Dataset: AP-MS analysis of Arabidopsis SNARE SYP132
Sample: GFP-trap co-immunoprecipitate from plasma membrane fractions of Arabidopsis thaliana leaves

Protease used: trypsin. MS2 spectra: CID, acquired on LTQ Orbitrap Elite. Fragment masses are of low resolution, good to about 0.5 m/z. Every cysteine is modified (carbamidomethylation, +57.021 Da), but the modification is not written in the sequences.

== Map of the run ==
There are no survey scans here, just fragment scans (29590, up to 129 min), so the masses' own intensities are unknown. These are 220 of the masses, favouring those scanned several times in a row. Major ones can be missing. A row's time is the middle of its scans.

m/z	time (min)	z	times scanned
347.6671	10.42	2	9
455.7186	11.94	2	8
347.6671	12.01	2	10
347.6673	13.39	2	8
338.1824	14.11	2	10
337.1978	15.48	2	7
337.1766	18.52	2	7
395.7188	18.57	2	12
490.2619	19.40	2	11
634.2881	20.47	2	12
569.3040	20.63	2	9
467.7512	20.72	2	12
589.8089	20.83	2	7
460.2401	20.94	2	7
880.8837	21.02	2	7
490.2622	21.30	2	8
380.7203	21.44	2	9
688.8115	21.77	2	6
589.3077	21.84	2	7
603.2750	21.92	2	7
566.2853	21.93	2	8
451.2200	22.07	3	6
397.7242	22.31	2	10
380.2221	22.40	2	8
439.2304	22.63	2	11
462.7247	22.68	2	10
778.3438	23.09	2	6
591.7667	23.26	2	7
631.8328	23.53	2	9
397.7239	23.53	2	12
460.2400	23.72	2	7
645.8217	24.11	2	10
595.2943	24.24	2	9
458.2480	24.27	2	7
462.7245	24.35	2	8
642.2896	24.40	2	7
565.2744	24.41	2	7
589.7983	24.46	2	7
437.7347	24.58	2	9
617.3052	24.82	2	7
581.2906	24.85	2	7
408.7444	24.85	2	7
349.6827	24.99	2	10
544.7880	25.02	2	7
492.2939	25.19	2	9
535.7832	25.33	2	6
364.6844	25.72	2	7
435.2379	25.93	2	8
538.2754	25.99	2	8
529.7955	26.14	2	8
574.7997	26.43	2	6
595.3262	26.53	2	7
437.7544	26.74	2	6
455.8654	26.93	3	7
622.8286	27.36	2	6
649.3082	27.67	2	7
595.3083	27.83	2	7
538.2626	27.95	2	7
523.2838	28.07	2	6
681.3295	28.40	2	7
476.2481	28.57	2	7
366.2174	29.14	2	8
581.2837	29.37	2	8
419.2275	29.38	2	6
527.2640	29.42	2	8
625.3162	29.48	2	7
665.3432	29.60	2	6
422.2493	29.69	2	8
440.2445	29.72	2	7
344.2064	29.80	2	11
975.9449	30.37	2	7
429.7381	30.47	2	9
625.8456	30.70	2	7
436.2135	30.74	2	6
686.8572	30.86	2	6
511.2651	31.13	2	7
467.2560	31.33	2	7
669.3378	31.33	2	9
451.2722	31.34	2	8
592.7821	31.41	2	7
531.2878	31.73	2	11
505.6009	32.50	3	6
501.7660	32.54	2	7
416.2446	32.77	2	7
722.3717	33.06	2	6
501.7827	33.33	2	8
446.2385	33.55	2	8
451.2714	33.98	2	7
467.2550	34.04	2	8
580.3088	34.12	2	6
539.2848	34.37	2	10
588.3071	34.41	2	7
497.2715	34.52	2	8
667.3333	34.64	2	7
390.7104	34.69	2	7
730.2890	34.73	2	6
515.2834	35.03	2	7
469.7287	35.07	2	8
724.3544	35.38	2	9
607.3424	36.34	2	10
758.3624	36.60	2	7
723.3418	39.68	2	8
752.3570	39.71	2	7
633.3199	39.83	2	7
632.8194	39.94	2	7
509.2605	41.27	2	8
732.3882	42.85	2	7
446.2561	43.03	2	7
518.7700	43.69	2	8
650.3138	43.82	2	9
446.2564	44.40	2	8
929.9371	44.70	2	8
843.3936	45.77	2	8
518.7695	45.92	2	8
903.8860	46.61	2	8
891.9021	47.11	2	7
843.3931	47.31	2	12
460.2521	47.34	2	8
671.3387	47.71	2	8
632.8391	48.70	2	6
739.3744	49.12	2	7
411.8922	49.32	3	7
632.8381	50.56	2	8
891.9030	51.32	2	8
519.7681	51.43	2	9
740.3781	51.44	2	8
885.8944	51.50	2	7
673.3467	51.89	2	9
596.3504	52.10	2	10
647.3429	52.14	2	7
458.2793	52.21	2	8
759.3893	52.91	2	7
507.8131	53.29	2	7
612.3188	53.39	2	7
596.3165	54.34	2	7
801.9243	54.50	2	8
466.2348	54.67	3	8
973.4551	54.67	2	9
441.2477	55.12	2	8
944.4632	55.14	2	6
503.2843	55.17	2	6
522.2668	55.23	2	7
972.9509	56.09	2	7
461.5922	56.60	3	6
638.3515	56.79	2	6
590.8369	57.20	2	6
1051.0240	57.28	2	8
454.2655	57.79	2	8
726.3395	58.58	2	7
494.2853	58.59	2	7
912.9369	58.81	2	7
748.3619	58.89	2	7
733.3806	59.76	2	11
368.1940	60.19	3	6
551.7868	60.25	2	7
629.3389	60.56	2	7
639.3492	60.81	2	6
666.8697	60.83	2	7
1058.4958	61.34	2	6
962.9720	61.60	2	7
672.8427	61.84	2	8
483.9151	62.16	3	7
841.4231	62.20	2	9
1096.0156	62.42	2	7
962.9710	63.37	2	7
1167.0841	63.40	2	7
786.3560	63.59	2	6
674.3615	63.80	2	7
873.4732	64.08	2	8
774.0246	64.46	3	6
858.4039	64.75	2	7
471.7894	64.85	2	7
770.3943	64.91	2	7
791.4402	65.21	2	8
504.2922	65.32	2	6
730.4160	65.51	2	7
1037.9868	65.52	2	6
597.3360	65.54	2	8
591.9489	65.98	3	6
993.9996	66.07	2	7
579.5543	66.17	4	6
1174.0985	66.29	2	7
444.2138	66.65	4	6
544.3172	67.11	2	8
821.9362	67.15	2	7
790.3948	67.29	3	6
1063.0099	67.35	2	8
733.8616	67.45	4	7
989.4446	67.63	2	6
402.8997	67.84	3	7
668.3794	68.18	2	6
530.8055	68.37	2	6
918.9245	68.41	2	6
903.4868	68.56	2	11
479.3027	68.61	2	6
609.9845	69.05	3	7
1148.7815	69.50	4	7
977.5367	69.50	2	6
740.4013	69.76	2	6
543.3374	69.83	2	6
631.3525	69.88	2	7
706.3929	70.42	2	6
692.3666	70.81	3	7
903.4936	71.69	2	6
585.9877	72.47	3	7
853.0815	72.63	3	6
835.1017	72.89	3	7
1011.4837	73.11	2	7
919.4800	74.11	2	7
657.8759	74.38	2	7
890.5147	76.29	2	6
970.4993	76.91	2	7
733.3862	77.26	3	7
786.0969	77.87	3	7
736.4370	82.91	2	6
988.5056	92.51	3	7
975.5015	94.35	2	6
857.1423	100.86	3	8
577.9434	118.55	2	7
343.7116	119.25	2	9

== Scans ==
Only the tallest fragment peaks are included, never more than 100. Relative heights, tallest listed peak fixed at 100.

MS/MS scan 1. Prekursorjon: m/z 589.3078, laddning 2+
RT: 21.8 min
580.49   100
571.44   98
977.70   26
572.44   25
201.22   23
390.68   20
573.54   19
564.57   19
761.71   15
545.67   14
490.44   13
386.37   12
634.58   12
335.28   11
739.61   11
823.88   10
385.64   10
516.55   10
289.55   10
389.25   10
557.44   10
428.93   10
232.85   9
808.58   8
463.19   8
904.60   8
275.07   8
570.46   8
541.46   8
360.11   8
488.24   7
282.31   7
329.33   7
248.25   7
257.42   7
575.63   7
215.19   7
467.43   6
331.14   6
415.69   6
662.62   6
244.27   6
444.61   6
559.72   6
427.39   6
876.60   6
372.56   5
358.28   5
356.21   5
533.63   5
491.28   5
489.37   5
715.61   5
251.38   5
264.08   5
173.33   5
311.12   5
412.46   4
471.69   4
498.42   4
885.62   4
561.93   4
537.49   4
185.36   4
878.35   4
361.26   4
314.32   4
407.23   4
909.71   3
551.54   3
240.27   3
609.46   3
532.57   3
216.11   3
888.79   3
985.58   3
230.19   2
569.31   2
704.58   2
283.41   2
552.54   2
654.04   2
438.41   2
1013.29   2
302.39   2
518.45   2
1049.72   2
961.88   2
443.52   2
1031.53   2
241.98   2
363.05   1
Fragment matches: {"a2": 173.33, "b2": 201.22, "b3": 302.39, "y3": 335.28, "a4": 389.25, "y4": 463.19, "b5-H2O": 498.42, "b5": 516.55, "precursor-H2O^2": 580.49, "y6": 662.62, "b7": 715.61, "y7": 761.71, "y8": 876.60, "y9": 977.70}
Proposed peptide: TVTDVAQQTSK
ID confidence: firm, 98%
Protein: Calcium sensing receptor, chloroplastic (CAS, Q9FN48)

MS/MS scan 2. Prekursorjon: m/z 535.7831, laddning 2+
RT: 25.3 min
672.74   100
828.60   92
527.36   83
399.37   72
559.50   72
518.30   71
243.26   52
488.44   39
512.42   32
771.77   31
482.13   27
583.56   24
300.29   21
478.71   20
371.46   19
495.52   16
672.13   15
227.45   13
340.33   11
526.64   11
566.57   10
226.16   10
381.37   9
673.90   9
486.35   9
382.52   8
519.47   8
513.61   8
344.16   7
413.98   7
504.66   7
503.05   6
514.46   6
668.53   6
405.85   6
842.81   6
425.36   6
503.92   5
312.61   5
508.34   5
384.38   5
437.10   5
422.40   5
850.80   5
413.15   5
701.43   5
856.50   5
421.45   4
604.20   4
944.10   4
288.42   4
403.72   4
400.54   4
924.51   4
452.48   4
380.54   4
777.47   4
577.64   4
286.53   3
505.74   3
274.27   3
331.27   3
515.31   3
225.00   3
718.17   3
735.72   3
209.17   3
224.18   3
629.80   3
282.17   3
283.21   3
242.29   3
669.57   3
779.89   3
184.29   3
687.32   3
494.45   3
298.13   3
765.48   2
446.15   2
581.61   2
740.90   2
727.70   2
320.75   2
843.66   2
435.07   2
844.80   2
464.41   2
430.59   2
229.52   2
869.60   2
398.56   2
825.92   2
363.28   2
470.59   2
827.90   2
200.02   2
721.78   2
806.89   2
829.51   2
Fragment matches: {"b2-NH3": 226.16, "b2": 243.26, "b3": 300.29, "a4": 371.46, "b4-H2O": 381.37, "b4": 399.37, "b4 13C": 400.54, "y4": 488.44, "b5-H2O": 494.45, "b5": 512.42, "b5 13C": 513.61, "y5": 559.50, "b6": 583.56, "y7": 771.77, "y8": 828.60, "y8 13C": 829.51}
Proposed peptide: NQGVIAPTDR
ID confidence: firm, 99%
Protein: Threonine synthase 1, chloroplastic (TS1, Q9S7B5)

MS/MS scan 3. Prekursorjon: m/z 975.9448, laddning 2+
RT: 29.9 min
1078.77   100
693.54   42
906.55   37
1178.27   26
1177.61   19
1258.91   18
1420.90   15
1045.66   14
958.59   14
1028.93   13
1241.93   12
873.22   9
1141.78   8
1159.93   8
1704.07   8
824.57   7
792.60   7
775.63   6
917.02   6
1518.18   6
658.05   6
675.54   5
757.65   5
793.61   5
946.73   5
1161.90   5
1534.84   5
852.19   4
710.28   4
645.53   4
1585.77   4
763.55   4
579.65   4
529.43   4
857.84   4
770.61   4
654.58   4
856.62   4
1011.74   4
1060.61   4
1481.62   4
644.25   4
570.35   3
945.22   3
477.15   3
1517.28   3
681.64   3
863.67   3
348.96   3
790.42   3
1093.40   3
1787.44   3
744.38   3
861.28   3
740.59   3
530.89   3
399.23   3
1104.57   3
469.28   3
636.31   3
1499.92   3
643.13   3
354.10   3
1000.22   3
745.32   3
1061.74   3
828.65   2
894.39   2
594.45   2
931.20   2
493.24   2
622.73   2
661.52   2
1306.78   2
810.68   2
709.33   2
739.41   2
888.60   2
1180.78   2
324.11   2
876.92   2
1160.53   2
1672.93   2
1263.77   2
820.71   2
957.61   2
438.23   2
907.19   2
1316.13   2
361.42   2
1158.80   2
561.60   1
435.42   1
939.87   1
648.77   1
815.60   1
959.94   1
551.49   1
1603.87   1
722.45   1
Fragment matches: {"b4-H2O": 399.23, "y4": 435.42, "y6": 579.65, "y7": 636.31, "b6": 645.53, "y8-H2O": 675.54, "y8": 693.54, "b7-NH3": 757.65, "y9-NH3": 775.63, "y9": 792.60, "b8-NH3": 856.62, "y18^2": 861.28, "y10-H2O": 888.60, "y10": 906.55, "a9": 946.73, "b9-NH3": 957.61, "b10": 1045.66, "y12-H2O": 1060.61, "y12": 1078.77, "b11-H2O": 1141.78, "y13": 1177.61, "b12-NH3": 1241.93, "b12": 1258.91, "y14": 1306.78, "y15": 1420.90, "b16-NH3": 1499.92, "y16": 1534.84, "b17-H2O": 1585.77, "b17": 1603.87, "b18-H2O": 1672.93}
Proposed peptide: MVGENNEVTANVGGGSSSNK
ID confidence: firm, 99%
Protein: Chaperone protein ClpC1, chloroplastic (CLPC1, Q9FI56)

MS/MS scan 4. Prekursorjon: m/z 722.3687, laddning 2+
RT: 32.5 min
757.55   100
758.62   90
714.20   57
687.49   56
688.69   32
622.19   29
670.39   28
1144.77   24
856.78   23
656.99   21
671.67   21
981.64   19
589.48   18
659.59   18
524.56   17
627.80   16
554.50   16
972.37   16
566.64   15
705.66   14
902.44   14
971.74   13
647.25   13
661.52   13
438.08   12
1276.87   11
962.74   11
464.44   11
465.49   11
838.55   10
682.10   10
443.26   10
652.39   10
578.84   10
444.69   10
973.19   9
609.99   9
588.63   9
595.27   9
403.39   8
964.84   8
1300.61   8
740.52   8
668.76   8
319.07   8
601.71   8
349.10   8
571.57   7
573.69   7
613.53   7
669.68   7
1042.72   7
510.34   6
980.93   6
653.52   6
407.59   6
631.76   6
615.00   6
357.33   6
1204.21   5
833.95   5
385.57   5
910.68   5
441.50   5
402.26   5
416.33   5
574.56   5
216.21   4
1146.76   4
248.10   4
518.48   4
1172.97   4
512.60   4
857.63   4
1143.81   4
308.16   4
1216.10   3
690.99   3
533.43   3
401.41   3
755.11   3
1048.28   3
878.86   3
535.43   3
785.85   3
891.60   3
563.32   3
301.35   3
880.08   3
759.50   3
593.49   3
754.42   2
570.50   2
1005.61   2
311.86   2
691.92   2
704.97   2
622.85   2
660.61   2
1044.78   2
Fragment matches: {"b3": 301.35, "b4": 402.26, "y4": 464.44, "y5": 563.32, "b6-H2O": 570.50, "b6": 588.63, "y12^2": 622.19, "b7": 687.49, "y7-NH3": 740.52, "y7": 757.55, "y8-H2O": 838.55, "y8": 856.78, "y8 13C": 857.63, "b10-H2O": 962.74, "y9": 971.74, "y10": 1042.72, "y11": 1143.81}
Proposed peptide: SNVTADVPPVSETK
ID confidence: firm, 99%
Protein: Protein THYLAKOID FORMATION 1, chloroplastic (THF1, Q9SKT0)

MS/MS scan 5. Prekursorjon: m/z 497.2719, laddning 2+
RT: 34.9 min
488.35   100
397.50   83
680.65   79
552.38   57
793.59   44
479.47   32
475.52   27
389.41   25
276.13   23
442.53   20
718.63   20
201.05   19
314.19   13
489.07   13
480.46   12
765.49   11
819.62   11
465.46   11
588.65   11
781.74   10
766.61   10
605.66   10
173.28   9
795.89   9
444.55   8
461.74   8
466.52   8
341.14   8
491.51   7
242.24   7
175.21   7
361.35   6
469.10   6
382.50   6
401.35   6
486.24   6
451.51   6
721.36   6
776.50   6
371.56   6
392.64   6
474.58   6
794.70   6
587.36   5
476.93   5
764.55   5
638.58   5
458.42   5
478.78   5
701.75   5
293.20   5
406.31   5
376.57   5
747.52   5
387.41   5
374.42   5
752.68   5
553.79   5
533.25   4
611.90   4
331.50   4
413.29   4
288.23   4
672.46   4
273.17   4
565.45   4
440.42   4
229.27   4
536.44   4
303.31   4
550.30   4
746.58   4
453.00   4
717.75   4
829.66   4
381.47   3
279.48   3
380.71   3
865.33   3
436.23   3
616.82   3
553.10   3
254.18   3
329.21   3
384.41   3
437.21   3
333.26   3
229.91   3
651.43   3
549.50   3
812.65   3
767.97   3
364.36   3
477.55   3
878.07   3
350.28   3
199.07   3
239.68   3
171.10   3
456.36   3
Fragment matches: {"a2": 173.28, "y1": 175.21, "b2": 201.05, "y2": 276.13, "b3": 314.19, "y3": 389.41, "y6^2": 397.50, "b4": 442.53, "precursor-H2O^2": 488.35, "y4": 552.38, "b5": 605.66, "y5": 680.65, "b6": 718.63, "y6": 793.59, "y6 13C": 794.70, "b7": 819.62}
Proposed peptide: AEIQYITR
ID confidence: firm, 99%
Protein: Trigger factor-like protein TIG, Chloroplastic (TIG, Q8S9L5)

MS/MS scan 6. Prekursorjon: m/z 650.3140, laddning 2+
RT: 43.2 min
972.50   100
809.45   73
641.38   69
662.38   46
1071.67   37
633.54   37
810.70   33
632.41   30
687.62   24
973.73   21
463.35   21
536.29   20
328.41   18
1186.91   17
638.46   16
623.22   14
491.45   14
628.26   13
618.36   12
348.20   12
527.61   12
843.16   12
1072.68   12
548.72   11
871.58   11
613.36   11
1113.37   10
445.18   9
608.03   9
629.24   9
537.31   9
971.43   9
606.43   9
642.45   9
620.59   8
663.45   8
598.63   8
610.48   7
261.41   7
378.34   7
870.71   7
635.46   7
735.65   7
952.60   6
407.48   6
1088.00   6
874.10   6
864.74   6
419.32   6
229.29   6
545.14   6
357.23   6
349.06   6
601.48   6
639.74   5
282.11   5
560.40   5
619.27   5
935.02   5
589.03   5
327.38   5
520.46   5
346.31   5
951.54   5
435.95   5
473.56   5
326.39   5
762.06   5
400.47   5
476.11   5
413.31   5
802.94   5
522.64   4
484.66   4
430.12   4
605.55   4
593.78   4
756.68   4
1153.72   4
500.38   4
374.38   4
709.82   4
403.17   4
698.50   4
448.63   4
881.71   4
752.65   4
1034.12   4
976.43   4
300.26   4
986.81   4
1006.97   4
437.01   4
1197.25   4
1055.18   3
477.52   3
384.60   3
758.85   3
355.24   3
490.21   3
Fragment matches: {"b2": 229.29, "y3": 261.41, "a3": 300.26, "b3": 328.41, "y4": 348.20, "y5": 419.32, "a4": 463.35, "b4": 491.45, "y10-H2O^2": 527.61, "y10^2": 536.29, "a5": 610.48, "b5-H2O": 620.59, "b5": 638.46, "precursor-H2O^2": 641.38, "y7": 662.38, "y7 13C": 663.45, "y8": 809.45, "b8": 952.60, "y9": 972.50, "y10": 1071.67, "y10 13C": 1072.68, "b11": 1153.72, "y11": 1186.91}
Proposed peptide: IDVYFNEASGGK
ID confidence: firm, 99%
Protein: Tubulin beta-4 chain (TUBB4, P24636)

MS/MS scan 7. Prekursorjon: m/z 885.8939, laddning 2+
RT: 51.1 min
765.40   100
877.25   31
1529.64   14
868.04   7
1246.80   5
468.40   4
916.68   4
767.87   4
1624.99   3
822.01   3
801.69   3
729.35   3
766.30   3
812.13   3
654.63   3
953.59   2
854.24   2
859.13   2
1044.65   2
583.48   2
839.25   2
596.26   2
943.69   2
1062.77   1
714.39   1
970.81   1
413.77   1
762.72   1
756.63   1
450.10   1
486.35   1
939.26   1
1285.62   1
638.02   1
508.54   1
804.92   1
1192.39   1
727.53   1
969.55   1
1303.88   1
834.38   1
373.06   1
Fragment matches: {"y4": 468.40, "y5": 583.48, "y6": 654.63, "y14^2": 765.40, "y7": 801.69, "y15^2": 822.01, "precursor-H2O^2": 877.25, "y8": 916.68, "b9-NH3": 953.59, "y11": 1246.80, "y14": 1529.64}
Proposed peptide: QLPGESDQDFADFSSK
ID confidence: firm, 99%
Protein: Chloroplast stem-loop binding protein of 41 kDa b, chloroplastic (CSP41B, Q9SA52)

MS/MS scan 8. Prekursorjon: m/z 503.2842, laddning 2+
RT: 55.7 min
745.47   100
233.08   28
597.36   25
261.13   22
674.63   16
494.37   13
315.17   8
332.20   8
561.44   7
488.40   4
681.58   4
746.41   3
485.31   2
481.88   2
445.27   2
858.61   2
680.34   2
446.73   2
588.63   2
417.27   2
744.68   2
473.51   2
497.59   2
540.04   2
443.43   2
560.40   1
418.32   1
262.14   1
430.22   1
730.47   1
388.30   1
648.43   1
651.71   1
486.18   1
Fragment matches: {"a2": 233.08, "b2": 261.13, "b3-NH3": 315.17, "b3": 332.20, "b4": 445.27, "precursor-H2O^2": 494.37, "y5": 561.44, "y6": 674.63, "y7": 745.47, "y7 13C": 746.41, "y8": 858.61}
Proposed peptide: FLAIDAVEK
ID confidence: firm, 99%
Protein: Transketolase-1, chloroplastic (TKL-1, Q8RWV0) (or a close relative)

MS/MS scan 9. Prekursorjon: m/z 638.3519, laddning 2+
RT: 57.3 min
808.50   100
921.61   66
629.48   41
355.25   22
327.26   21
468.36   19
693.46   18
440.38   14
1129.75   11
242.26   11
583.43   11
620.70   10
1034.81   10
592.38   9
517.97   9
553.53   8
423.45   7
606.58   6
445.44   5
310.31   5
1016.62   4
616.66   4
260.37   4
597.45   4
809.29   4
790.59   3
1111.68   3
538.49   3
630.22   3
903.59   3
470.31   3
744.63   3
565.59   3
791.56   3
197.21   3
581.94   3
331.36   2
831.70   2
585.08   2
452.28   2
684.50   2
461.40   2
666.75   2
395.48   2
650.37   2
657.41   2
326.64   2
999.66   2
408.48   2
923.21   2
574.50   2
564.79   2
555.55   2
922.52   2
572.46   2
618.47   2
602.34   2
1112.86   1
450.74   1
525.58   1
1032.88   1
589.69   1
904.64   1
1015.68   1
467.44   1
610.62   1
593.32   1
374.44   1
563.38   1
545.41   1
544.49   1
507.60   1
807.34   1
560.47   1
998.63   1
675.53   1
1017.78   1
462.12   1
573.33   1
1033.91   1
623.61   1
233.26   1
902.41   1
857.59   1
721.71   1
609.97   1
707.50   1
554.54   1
Fragment matches: {"b3": 242.26, "y2": 260.37, "a4": 327.26, "y3": 331.36, "b4": 355.25, "a5": 440.38, "y4": 445.44, "y8^2": 461.40, "b5": 468.36, "y9^2": 517.97, "y10^2": 553.53, "y11^2": 581.94, "b6": 583.43, "y5": 592.38, "y5 13C": 593.32, "precursor-H2O^2": 629.48, "b7": 684.50, "y6": 693.46, "y7-H2O": 790.59, "y7": 808.50, "y8-H2O": 903.59, "y8-H2O 13C": 904.64, "y8": 921.61, "y8 13C": 922.52, "y9": 1034.81, "b11-H2O": 1111.68, "b11-H2O 13C": 1112.86, "b11": 1129.75}
Proposed peptide: LGALLDTM(ox)NALK
ID confidence: firm, 99%
Protein: ACT domain-containing protein ACR11 (ACR11, Q9FZ47)

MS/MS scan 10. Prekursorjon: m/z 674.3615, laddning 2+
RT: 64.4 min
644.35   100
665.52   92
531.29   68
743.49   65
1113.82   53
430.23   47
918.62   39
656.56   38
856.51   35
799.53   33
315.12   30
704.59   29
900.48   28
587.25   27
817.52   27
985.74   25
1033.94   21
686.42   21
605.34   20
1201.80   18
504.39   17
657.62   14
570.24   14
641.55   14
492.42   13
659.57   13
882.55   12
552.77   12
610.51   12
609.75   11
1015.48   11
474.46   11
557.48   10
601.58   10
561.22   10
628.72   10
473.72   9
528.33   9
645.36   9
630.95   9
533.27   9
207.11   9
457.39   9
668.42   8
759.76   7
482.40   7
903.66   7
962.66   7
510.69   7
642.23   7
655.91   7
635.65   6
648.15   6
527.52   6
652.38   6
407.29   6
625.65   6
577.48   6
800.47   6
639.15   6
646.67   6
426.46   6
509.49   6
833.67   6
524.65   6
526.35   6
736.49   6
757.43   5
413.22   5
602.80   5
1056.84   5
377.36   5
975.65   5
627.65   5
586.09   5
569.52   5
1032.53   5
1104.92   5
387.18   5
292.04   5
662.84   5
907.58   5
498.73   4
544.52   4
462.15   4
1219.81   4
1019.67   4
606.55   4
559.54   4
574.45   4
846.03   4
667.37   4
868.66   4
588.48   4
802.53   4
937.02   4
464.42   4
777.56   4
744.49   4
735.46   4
Fragment matches: {"a2": 207.11, "y3": 315.12, "y4-NH3": 413.22, "y4": 430.23, "a5": 464.42, "b5-H2O": 474.46, "b5": 492.42, "y5": 531.29, "y11^2": 557.48, "b6-H2O": 587.25, "b6": 605.34, "y12^2": 630.95, "y6": 644.35, "y6 13C": 645.36, "precursor-H2O^2": 665.52, "b7-H2O": 686.42, "b7": 704.59, "y7": 743.49, "y7 13C": 744.49, "b8-H2O": 799.53, "b8-H2O 13C": 800.47, "b8": 817.52, "y8": 856.51, "b9-H2O": 900.48, "b9": 918.62, "y9": 985.74, "b10-H2O": 1015.48, "y11": 1113.82, "b12": 1201.80}
Proposed peptide: SFGAELVLTDPAK
ID confidence: firm, 99%
Protein: Bifunctional L-3-cyanoalanine synthase/cysteine synthase C1, mitochondrial (CYSC1, Q9S757)

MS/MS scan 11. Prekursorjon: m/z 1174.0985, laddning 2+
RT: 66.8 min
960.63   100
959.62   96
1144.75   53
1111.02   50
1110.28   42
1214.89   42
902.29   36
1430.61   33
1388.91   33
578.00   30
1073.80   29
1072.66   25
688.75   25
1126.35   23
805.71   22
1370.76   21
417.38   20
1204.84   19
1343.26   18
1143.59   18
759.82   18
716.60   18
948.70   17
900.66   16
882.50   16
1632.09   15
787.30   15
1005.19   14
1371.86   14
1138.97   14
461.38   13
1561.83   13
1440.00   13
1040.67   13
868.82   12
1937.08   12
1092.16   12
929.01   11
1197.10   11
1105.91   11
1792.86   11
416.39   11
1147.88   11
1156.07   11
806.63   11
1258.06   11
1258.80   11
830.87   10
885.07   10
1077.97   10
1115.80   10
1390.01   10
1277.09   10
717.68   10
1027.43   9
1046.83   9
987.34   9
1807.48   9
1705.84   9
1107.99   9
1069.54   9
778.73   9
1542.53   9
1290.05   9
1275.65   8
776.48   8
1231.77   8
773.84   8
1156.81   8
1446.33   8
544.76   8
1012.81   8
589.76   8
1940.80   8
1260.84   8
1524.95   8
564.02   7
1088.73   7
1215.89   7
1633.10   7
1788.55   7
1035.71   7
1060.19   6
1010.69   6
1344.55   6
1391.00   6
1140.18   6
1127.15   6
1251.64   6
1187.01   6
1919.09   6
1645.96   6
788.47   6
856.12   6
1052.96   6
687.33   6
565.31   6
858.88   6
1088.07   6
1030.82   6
Fragment matches: {"y4": 416.39, "y7": 716.60, "y7 13C": 717.68, "b7": 805.71, "b7 13C": 806.63, "b8-H2O": 900.66, "y9": 902.29, "y10": 959.62, "y11": 1072.66, "b10-H2O": 1115.80, "y12": 1143.59, "b11": 1204.84, "y13": 1214.89, "y13 13C": 1215.89, "b12-NH3": 1258.80, "b12": 1275.65, "b13-H2O": 1370.76, "b13": 1388.91, "b13 13C": 1390.01, "y16-H2O": 1524.95, "b16": 1632.09, "b16 13C": 1633.10, "y17": 1705.84, "y19-NH3": 1919.09}
Proposed peptide: VQLAETYLSQAALGDANADAIGR
ID confidence: firm, 99%
Protein: Ribulose bisphosphate carboxylase/oxygenase activase, chloroplastic (RCA, P10896)

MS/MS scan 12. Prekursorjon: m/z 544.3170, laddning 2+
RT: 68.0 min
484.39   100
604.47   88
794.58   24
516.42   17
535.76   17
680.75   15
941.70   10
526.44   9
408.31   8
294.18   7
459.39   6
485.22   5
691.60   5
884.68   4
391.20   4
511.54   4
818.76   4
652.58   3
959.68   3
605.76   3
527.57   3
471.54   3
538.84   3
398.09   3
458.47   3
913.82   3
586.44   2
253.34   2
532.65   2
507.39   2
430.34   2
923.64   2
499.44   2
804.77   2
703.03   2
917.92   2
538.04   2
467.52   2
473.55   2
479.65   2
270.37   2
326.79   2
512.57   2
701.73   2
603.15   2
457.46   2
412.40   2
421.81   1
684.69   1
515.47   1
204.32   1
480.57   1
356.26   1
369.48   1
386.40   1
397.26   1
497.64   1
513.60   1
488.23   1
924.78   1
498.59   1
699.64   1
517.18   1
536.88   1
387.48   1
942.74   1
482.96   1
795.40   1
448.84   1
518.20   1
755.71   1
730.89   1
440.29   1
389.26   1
Fragment matches: {"b2-NH3": 253.34, "y3": 408.31, "b4": 484.39, "b4 13C": 485.22, "y4": 507.39, "precursor-H2O^2": 535.76, "y5-H2O": 586.44, "y5": 604.47, "a6": 652.58, "b7": 794.58, "b7 13C": 795.40, "b8-H2O": 923.64, "b8-H2O 13C": 924.78, "b8": 941.70, "b8 13C": 942.74}
Proposed peptide: LRVDPVNFK
ID confidence: firm, 99%
Protein: Hemoglobin subunit alpha (HBA, P01966, Bos taurus) (or a close relative), a common contaminant

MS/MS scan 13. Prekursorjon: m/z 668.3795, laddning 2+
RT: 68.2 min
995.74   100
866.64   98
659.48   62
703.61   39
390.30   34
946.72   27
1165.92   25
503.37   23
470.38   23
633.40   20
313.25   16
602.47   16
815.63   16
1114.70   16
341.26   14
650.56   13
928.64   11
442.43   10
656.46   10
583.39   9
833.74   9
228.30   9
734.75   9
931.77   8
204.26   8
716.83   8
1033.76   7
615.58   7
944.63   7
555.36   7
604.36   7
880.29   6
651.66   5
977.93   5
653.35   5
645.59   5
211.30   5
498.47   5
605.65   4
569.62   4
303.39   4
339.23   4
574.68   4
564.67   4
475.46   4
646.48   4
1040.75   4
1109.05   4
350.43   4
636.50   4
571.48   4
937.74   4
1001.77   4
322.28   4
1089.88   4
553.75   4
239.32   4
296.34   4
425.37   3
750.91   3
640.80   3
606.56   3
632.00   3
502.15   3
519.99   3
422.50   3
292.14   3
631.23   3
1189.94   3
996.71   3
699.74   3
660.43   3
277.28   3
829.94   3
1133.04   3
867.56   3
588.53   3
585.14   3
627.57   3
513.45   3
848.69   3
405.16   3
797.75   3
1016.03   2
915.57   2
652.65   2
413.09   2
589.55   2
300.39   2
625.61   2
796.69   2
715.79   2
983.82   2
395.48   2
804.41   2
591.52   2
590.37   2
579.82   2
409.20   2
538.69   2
Fragment matches: {"y2": 204.26, "b3": 228.30, "y3": 303.39, "a4": 313.25, "b4": 341.26, "y4": 390.30, "a5": 442.43, "b5": 470.38, "y5": 503.37, "y11^2": 583.39, "y6": 602.47, "b6": 633.40, "precursor-H2O^2": 659.48, "y7": 703.61, "b7": 734.75, "b8-H2O": 815.63, "b8": 833.74, "y8-H2O": 848.69, "y8": 866.64, "y8 13C": 867.56, "b9-H2O": 928.64, "b9": 946.72, "y9": 995.74, "y9 13C": 996.71, "b10": 1033.76, "b11-H2O": 1114.70, "y11": 1165.92}
Proposed peptide: GLGLEYTVISVGK
ID confidence: firm, 99%
Protein: ATP synthase gamma chain 1, chloroplastic (ATPC1, Q01908)

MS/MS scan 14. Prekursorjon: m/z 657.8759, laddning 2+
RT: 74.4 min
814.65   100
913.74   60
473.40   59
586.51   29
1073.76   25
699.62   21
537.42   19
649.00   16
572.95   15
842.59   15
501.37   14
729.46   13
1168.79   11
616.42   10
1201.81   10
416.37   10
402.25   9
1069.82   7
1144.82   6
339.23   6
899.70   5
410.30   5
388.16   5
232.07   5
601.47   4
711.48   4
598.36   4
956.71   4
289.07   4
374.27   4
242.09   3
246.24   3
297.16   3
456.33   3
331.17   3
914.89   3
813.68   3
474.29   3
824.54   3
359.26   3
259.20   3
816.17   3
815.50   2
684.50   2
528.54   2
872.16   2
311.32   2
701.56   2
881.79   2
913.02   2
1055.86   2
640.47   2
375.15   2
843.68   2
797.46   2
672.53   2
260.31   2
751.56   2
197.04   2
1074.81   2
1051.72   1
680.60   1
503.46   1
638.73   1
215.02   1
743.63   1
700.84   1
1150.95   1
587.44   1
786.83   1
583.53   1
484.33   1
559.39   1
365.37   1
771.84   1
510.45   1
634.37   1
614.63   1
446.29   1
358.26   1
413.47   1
Fragment matches: {"y2": 246.24, "y3": 359.26, "a4": 374.27, "b4": 402.25, "y4": 416.37, "y5-NH3": 456.33, "y5": 473.40, "y5 13C": 474.29, "b5": 501.37, "y10^2": 537.42, "y11^2": 572.95, "y6": 586.51, "y6 13C": 587.44, "b6-H2O": 598.36, "y12^2": 601.47, "b6": 616.42, "precursor-H2O^2": 649.00, "y7": 699.62, "a7": 701.56, "b7-H2O": 711.48, "b7": 729.46, "y8": 814.65, "y8 13C": 815.50, "b8-H2O": 824.54, "b8": 842.59, "b8 13C": 843.68, "b9": 899.70, "y9": 913.74, "y9 13C": 914.89, "b10": 956.71, "y10-H2O": 1055.86, "b11": 1069.82, "y10": 1073.76, "y10 13C": 1074.81, "y11": 1144.82, "b12": 1168.79, "y12": 1201.81}
Proposed peptide: LGACVDLLGGLVK
ID confidence: firm, 99%
Protein: Bifunctional inhibitor/plant lipid transfer protein/seed storage helical domain-containing protein (AN1_LOCUS7698, A0A654ESF6)

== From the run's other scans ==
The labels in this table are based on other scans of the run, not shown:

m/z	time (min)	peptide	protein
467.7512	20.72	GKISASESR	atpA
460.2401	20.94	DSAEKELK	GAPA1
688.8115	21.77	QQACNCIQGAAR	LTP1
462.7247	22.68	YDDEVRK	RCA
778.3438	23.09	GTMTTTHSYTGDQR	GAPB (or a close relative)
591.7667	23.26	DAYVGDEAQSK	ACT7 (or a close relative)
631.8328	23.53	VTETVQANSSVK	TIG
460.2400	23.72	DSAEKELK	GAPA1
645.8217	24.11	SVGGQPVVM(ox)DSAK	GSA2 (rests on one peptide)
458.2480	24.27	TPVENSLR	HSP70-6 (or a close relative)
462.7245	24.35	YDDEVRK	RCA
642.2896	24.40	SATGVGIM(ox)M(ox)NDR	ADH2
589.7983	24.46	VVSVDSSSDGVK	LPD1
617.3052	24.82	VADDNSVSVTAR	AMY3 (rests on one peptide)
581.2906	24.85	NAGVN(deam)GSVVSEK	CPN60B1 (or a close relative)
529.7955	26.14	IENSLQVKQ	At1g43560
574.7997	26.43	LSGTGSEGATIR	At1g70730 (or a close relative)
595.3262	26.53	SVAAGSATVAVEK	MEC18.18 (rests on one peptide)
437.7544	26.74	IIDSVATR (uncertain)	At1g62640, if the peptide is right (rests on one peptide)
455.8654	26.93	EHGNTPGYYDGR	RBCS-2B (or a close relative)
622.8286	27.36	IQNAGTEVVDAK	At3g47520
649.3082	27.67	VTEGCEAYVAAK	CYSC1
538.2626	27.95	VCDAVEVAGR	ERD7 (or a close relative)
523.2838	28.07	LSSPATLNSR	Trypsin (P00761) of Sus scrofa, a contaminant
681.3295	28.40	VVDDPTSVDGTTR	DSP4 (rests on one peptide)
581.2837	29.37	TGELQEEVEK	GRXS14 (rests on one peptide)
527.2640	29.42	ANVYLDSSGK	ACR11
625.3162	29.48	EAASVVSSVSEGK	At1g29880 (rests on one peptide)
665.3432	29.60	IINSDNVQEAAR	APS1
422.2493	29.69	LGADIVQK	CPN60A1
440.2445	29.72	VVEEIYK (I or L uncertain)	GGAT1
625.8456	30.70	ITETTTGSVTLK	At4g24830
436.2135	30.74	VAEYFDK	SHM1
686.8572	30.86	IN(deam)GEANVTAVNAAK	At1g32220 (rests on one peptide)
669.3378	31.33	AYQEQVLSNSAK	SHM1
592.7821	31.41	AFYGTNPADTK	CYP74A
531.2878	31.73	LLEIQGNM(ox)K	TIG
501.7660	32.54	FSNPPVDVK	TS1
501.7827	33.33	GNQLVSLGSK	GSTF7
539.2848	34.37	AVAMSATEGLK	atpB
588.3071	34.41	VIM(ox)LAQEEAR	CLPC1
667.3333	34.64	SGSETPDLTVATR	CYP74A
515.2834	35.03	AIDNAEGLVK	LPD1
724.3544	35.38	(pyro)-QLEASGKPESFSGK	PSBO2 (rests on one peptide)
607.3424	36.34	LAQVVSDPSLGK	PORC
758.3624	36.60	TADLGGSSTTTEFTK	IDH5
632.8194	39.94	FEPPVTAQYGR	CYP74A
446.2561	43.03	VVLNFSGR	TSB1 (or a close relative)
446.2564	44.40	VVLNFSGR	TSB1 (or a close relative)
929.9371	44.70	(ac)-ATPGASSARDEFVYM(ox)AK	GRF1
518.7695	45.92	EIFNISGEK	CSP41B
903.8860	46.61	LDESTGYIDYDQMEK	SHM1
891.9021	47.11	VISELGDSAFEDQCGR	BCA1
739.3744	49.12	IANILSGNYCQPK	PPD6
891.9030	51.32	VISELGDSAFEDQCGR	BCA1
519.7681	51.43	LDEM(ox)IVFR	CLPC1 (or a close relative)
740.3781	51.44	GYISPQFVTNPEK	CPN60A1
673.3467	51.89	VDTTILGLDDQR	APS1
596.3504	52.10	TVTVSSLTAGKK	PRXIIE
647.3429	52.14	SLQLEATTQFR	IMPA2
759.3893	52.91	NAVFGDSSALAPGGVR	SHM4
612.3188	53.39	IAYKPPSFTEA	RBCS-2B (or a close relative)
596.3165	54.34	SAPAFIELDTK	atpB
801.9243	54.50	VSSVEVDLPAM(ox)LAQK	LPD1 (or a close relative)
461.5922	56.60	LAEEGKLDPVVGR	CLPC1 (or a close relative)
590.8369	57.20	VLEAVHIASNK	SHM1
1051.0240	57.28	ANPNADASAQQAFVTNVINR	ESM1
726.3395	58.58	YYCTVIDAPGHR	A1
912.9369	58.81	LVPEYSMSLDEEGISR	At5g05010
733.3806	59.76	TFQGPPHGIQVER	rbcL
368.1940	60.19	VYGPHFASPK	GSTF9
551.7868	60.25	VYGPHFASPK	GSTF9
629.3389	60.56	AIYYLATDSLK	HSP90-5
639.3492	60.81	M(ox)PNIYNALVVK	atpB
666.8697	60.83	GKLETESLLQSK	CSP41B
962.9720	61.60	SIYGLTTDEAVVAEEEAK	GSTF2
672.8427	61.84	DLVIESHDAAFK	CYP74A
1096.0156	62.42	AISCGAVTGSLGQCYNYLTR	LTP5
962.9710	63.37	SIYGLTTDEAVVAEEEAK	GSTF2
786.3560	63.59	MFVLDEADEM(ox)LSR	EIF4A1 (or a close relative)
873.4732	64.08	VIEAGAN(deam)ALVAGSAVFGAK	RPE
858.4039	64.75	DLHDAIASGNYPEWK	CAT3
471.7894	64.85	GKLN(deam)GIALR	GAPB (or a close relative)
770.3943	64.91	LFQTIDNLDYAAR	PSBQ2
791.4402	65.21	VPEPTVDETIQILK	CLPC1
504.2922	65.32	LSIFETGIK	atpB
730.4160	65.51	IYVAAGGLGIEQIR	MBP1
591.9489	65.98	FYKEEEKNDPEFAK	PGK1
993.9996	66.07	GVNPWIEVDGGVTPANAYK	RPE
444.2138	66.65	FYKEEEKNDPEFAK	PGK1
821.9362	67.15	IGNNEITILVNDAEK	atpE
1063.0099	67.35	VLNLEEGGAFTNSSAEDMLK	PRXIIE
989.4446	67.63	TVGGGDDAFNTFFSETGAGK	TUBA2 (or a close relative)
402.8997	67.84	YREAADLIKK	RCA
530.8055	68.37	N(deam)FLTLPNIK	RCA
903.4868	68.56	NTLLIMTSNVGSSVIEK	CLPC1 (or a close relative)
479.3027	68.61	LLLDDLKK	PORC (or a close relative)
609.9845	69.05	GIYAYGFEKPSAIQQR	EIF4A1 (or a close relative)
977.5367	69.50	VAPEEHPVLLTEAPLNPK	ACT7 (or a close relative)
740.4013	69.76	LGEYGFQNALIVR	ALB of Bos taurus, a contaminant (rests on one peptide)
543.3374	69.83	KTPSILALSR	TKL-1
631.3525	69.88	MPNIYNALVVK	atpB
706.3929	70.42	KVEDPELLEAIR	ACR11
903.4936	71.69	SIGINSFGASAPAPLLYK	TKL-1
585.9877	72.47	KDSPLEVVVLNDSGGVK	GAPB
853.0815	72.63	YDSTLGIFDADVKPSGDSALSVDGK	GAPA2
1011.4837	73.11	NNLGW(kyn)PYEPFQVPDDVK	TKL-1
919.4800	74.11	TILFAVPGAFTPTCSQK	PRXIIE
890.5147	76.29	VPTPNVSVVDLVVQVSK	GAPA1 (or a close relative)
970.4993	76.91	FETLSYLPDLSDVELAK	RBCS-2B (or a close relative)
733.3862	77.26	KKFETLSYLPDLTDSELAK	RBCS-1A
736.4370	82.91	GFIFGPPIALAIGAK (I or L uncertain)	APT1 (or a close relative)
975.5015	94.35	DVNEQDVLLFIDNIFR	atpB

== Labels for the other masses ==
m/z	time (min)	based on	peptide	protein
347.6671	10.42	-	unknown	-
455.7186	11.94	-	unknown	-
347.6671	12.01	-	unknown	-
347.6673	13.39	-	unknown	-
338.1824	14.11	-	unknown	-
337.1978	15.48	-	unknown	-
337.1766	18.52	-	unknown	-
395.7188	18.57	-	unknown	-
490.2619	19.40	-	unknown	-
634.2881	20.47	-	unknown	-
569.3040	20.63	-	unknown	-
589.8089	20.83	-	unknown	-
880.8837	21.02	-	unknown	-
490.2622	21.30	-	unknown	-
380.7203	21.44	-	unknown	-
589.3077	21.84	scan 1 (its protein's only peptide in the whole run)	TVTDVAQQTSK	CAS (rests on one peptide)
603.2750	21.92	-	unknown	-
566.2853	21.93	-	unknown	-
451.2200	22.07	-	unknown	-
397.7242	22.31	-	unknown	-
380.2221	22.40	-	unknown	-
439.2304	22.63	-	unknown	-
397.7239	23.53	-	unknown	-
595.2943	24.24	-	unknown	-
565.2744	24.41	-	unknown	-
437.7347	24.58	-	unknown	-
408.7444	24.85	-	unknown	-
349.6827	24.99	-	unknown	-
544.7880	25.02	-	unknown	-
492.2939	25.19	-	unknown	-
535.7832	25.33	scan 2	NQGVIAPTDR	TS1
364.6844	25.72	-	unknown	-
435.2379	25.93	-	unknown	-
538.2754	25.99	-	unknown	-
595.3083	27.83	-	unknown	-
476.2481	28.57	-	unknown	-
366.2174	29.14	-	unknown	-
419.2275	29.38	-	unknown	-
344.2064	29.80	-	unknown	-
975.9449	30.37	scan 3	MVGENNEVTANVGGGSSSNK	CLPC1
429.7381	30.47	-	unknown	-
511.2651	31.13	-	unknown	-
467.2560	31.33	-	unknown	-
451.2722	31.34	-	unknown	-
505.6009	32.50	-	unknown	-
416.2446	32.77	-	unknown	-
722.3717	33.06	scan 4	SNVTADVPPVSETK	THF1
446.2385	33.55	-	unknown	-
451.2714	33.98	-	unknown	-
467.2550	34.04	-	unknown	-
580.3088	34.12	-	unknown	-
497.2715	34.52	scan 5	AEIQYITR	TIG
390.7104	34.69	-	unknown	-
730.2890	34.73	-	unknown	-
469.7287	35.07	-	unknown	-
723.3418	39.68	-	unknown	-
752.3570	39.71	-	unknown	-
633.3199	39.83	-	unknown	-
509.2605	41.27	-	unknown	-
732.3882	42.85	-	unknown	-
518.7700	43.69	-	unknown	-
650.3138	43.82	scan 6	IDVYFNEASGGK	TUBB4
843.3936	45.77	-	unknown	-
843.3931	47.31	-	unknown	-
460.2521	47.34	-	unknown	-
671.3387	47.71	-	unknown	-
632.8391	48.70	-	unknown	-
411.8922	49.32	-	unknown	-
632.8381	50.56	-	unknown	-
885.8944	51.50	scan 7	QLPGESDQDFADFSSK	CSP41B
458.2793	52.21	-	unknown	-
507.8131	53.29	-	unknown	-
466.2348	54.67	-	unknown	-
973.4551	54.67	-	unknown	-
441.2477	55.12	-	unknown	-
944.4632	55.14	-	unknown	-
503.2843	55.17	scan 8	FLAIDAVEK	TKL-1 (or a close relative)
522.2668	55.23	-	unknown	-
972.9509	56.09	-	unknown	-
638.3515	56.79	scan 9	LGALLDTM(ox)NALK	ACR11
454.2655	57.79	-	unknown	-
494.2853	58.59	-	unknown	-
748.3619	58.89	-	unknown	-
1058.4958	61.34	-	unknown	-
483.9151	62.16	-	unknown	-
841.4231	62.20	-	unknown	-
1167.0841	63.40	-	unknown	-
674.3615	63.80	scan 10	SFGAELVLTDPAK	CYSC1
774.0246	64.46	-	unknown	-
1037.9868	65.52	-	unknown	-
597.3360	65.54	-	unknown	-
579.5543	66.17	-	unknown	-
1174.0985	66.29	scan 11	VQLAETYLSQAALGDANADAIGR	RCA
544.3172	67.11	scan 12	LRVDPVNFK	HBA of Bos taurus (or a close relative), a contaminant
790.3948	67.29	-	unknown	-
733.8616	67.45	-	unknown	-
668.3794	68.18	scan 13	GLGLEYTVISVGK	ATPC1
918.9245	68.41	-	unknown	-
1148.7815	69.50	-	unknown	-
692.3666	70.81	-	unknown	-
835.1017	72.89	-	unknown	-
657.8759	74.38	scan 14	LGACVDLLGGLVK	Bifunctional inhibitor/plant lipid transfer protein/seed storage helical domain-containing protein (A0A654ESF6)
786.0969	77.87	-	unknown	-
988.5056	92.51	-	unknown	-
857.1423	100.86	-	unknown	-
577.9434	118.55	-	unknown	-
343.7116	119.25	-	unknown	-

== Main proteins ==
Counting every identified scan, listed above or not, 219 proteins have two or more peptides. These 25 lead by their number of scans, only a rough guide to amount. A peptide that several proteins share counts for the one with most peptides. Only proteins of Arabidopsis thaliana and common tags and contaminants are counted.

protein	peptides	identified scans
Ribulose bisphosphate carboxylase/oxygenase activase, chloroplastic (RCA, P10896)	42	789
Transketolase-1, chloroplastic (TKL-1, Q8RWV0)	33	453
Phosphoglycerate kinase 1, chloroplastic (PGK1, Q9LD57)	37	434
Glyceraldehyde-3-phosphate dehydrogenase GAPB, chloroplastic (GAPB, P25857)	29	433
Chaperone protein ClpC1, chloroplastic (CLPC1, Q9FI56)	36	321
Elongation factor 1-alpha 1 (A1, P0DH99)	23	302
ATP synthase subunit beta, chloroplastic (atpB, P19366)	26	284
ATP synthase subunit alpha, chloroplastic (atpA, P56757)	22	272
Glyceraldehyde-3-phosphate dehydrogenase GAPA1, chloroplastic (GAPA1, P25856)	19	220
Catalase-3 (CAT3, Q42547)	20	182
Ribulose bisphosphate carboxylase large chain (rbcL, O03042)	17	170
Eukaryotic initiation factor 4A-1 (EIF4A1, P41376)	18	148
Serine hydroxymethyltransferase 1, mitochondrial (SHM1, Q9SZJ5)	16	143
Ribulose bisphosphate carboxylase small subunit 2B, chloroplastic (RBCS-2B, P10797) (or a close relative)	13	128
Glutathione S-transferase F2 (GSTF2, P46422)	11	115
Dihydrolipoyl dehydrogenase 1, mitochondrial (LPD1, Q9M5K3)	16	114
5-methyltetrahydropteroyltriglutamate--homocysteine methyltransferase 1 (MS1, O50008)	20	102
Beta-D-glucopyranosyl abscisate beta-glucosidase (BGLU18, Q9SE50)	14	101
Beta carbonic anhydrase 1, chloroplastic (BCA1, P27140)	13	99
Peroxiredoxin-2E, chloroplastic (PRXIIE, Q949U7)	12	92
Chaperonin 60 subunit alpha 1, chloroplastic (CPN60A1, P21238)	17	91
Keratin, type II cytoskeletal 1 (KRT1, P04264, Homo sapiens), a common contaminant	14	91
Bifunctional inhibitor/plant lipid transfer protein/seed storage helical domain-containing protein (AN1_LOCUS7698, A0A654ESF6)	5	90
Ribulose-5-phosphate-3-epimerase, chloroplastic (RPE, Q9SAU2)	5	88
Trigger factor-like protein TIG, Chloroplastic (TIG, Q8S9L5)	17	84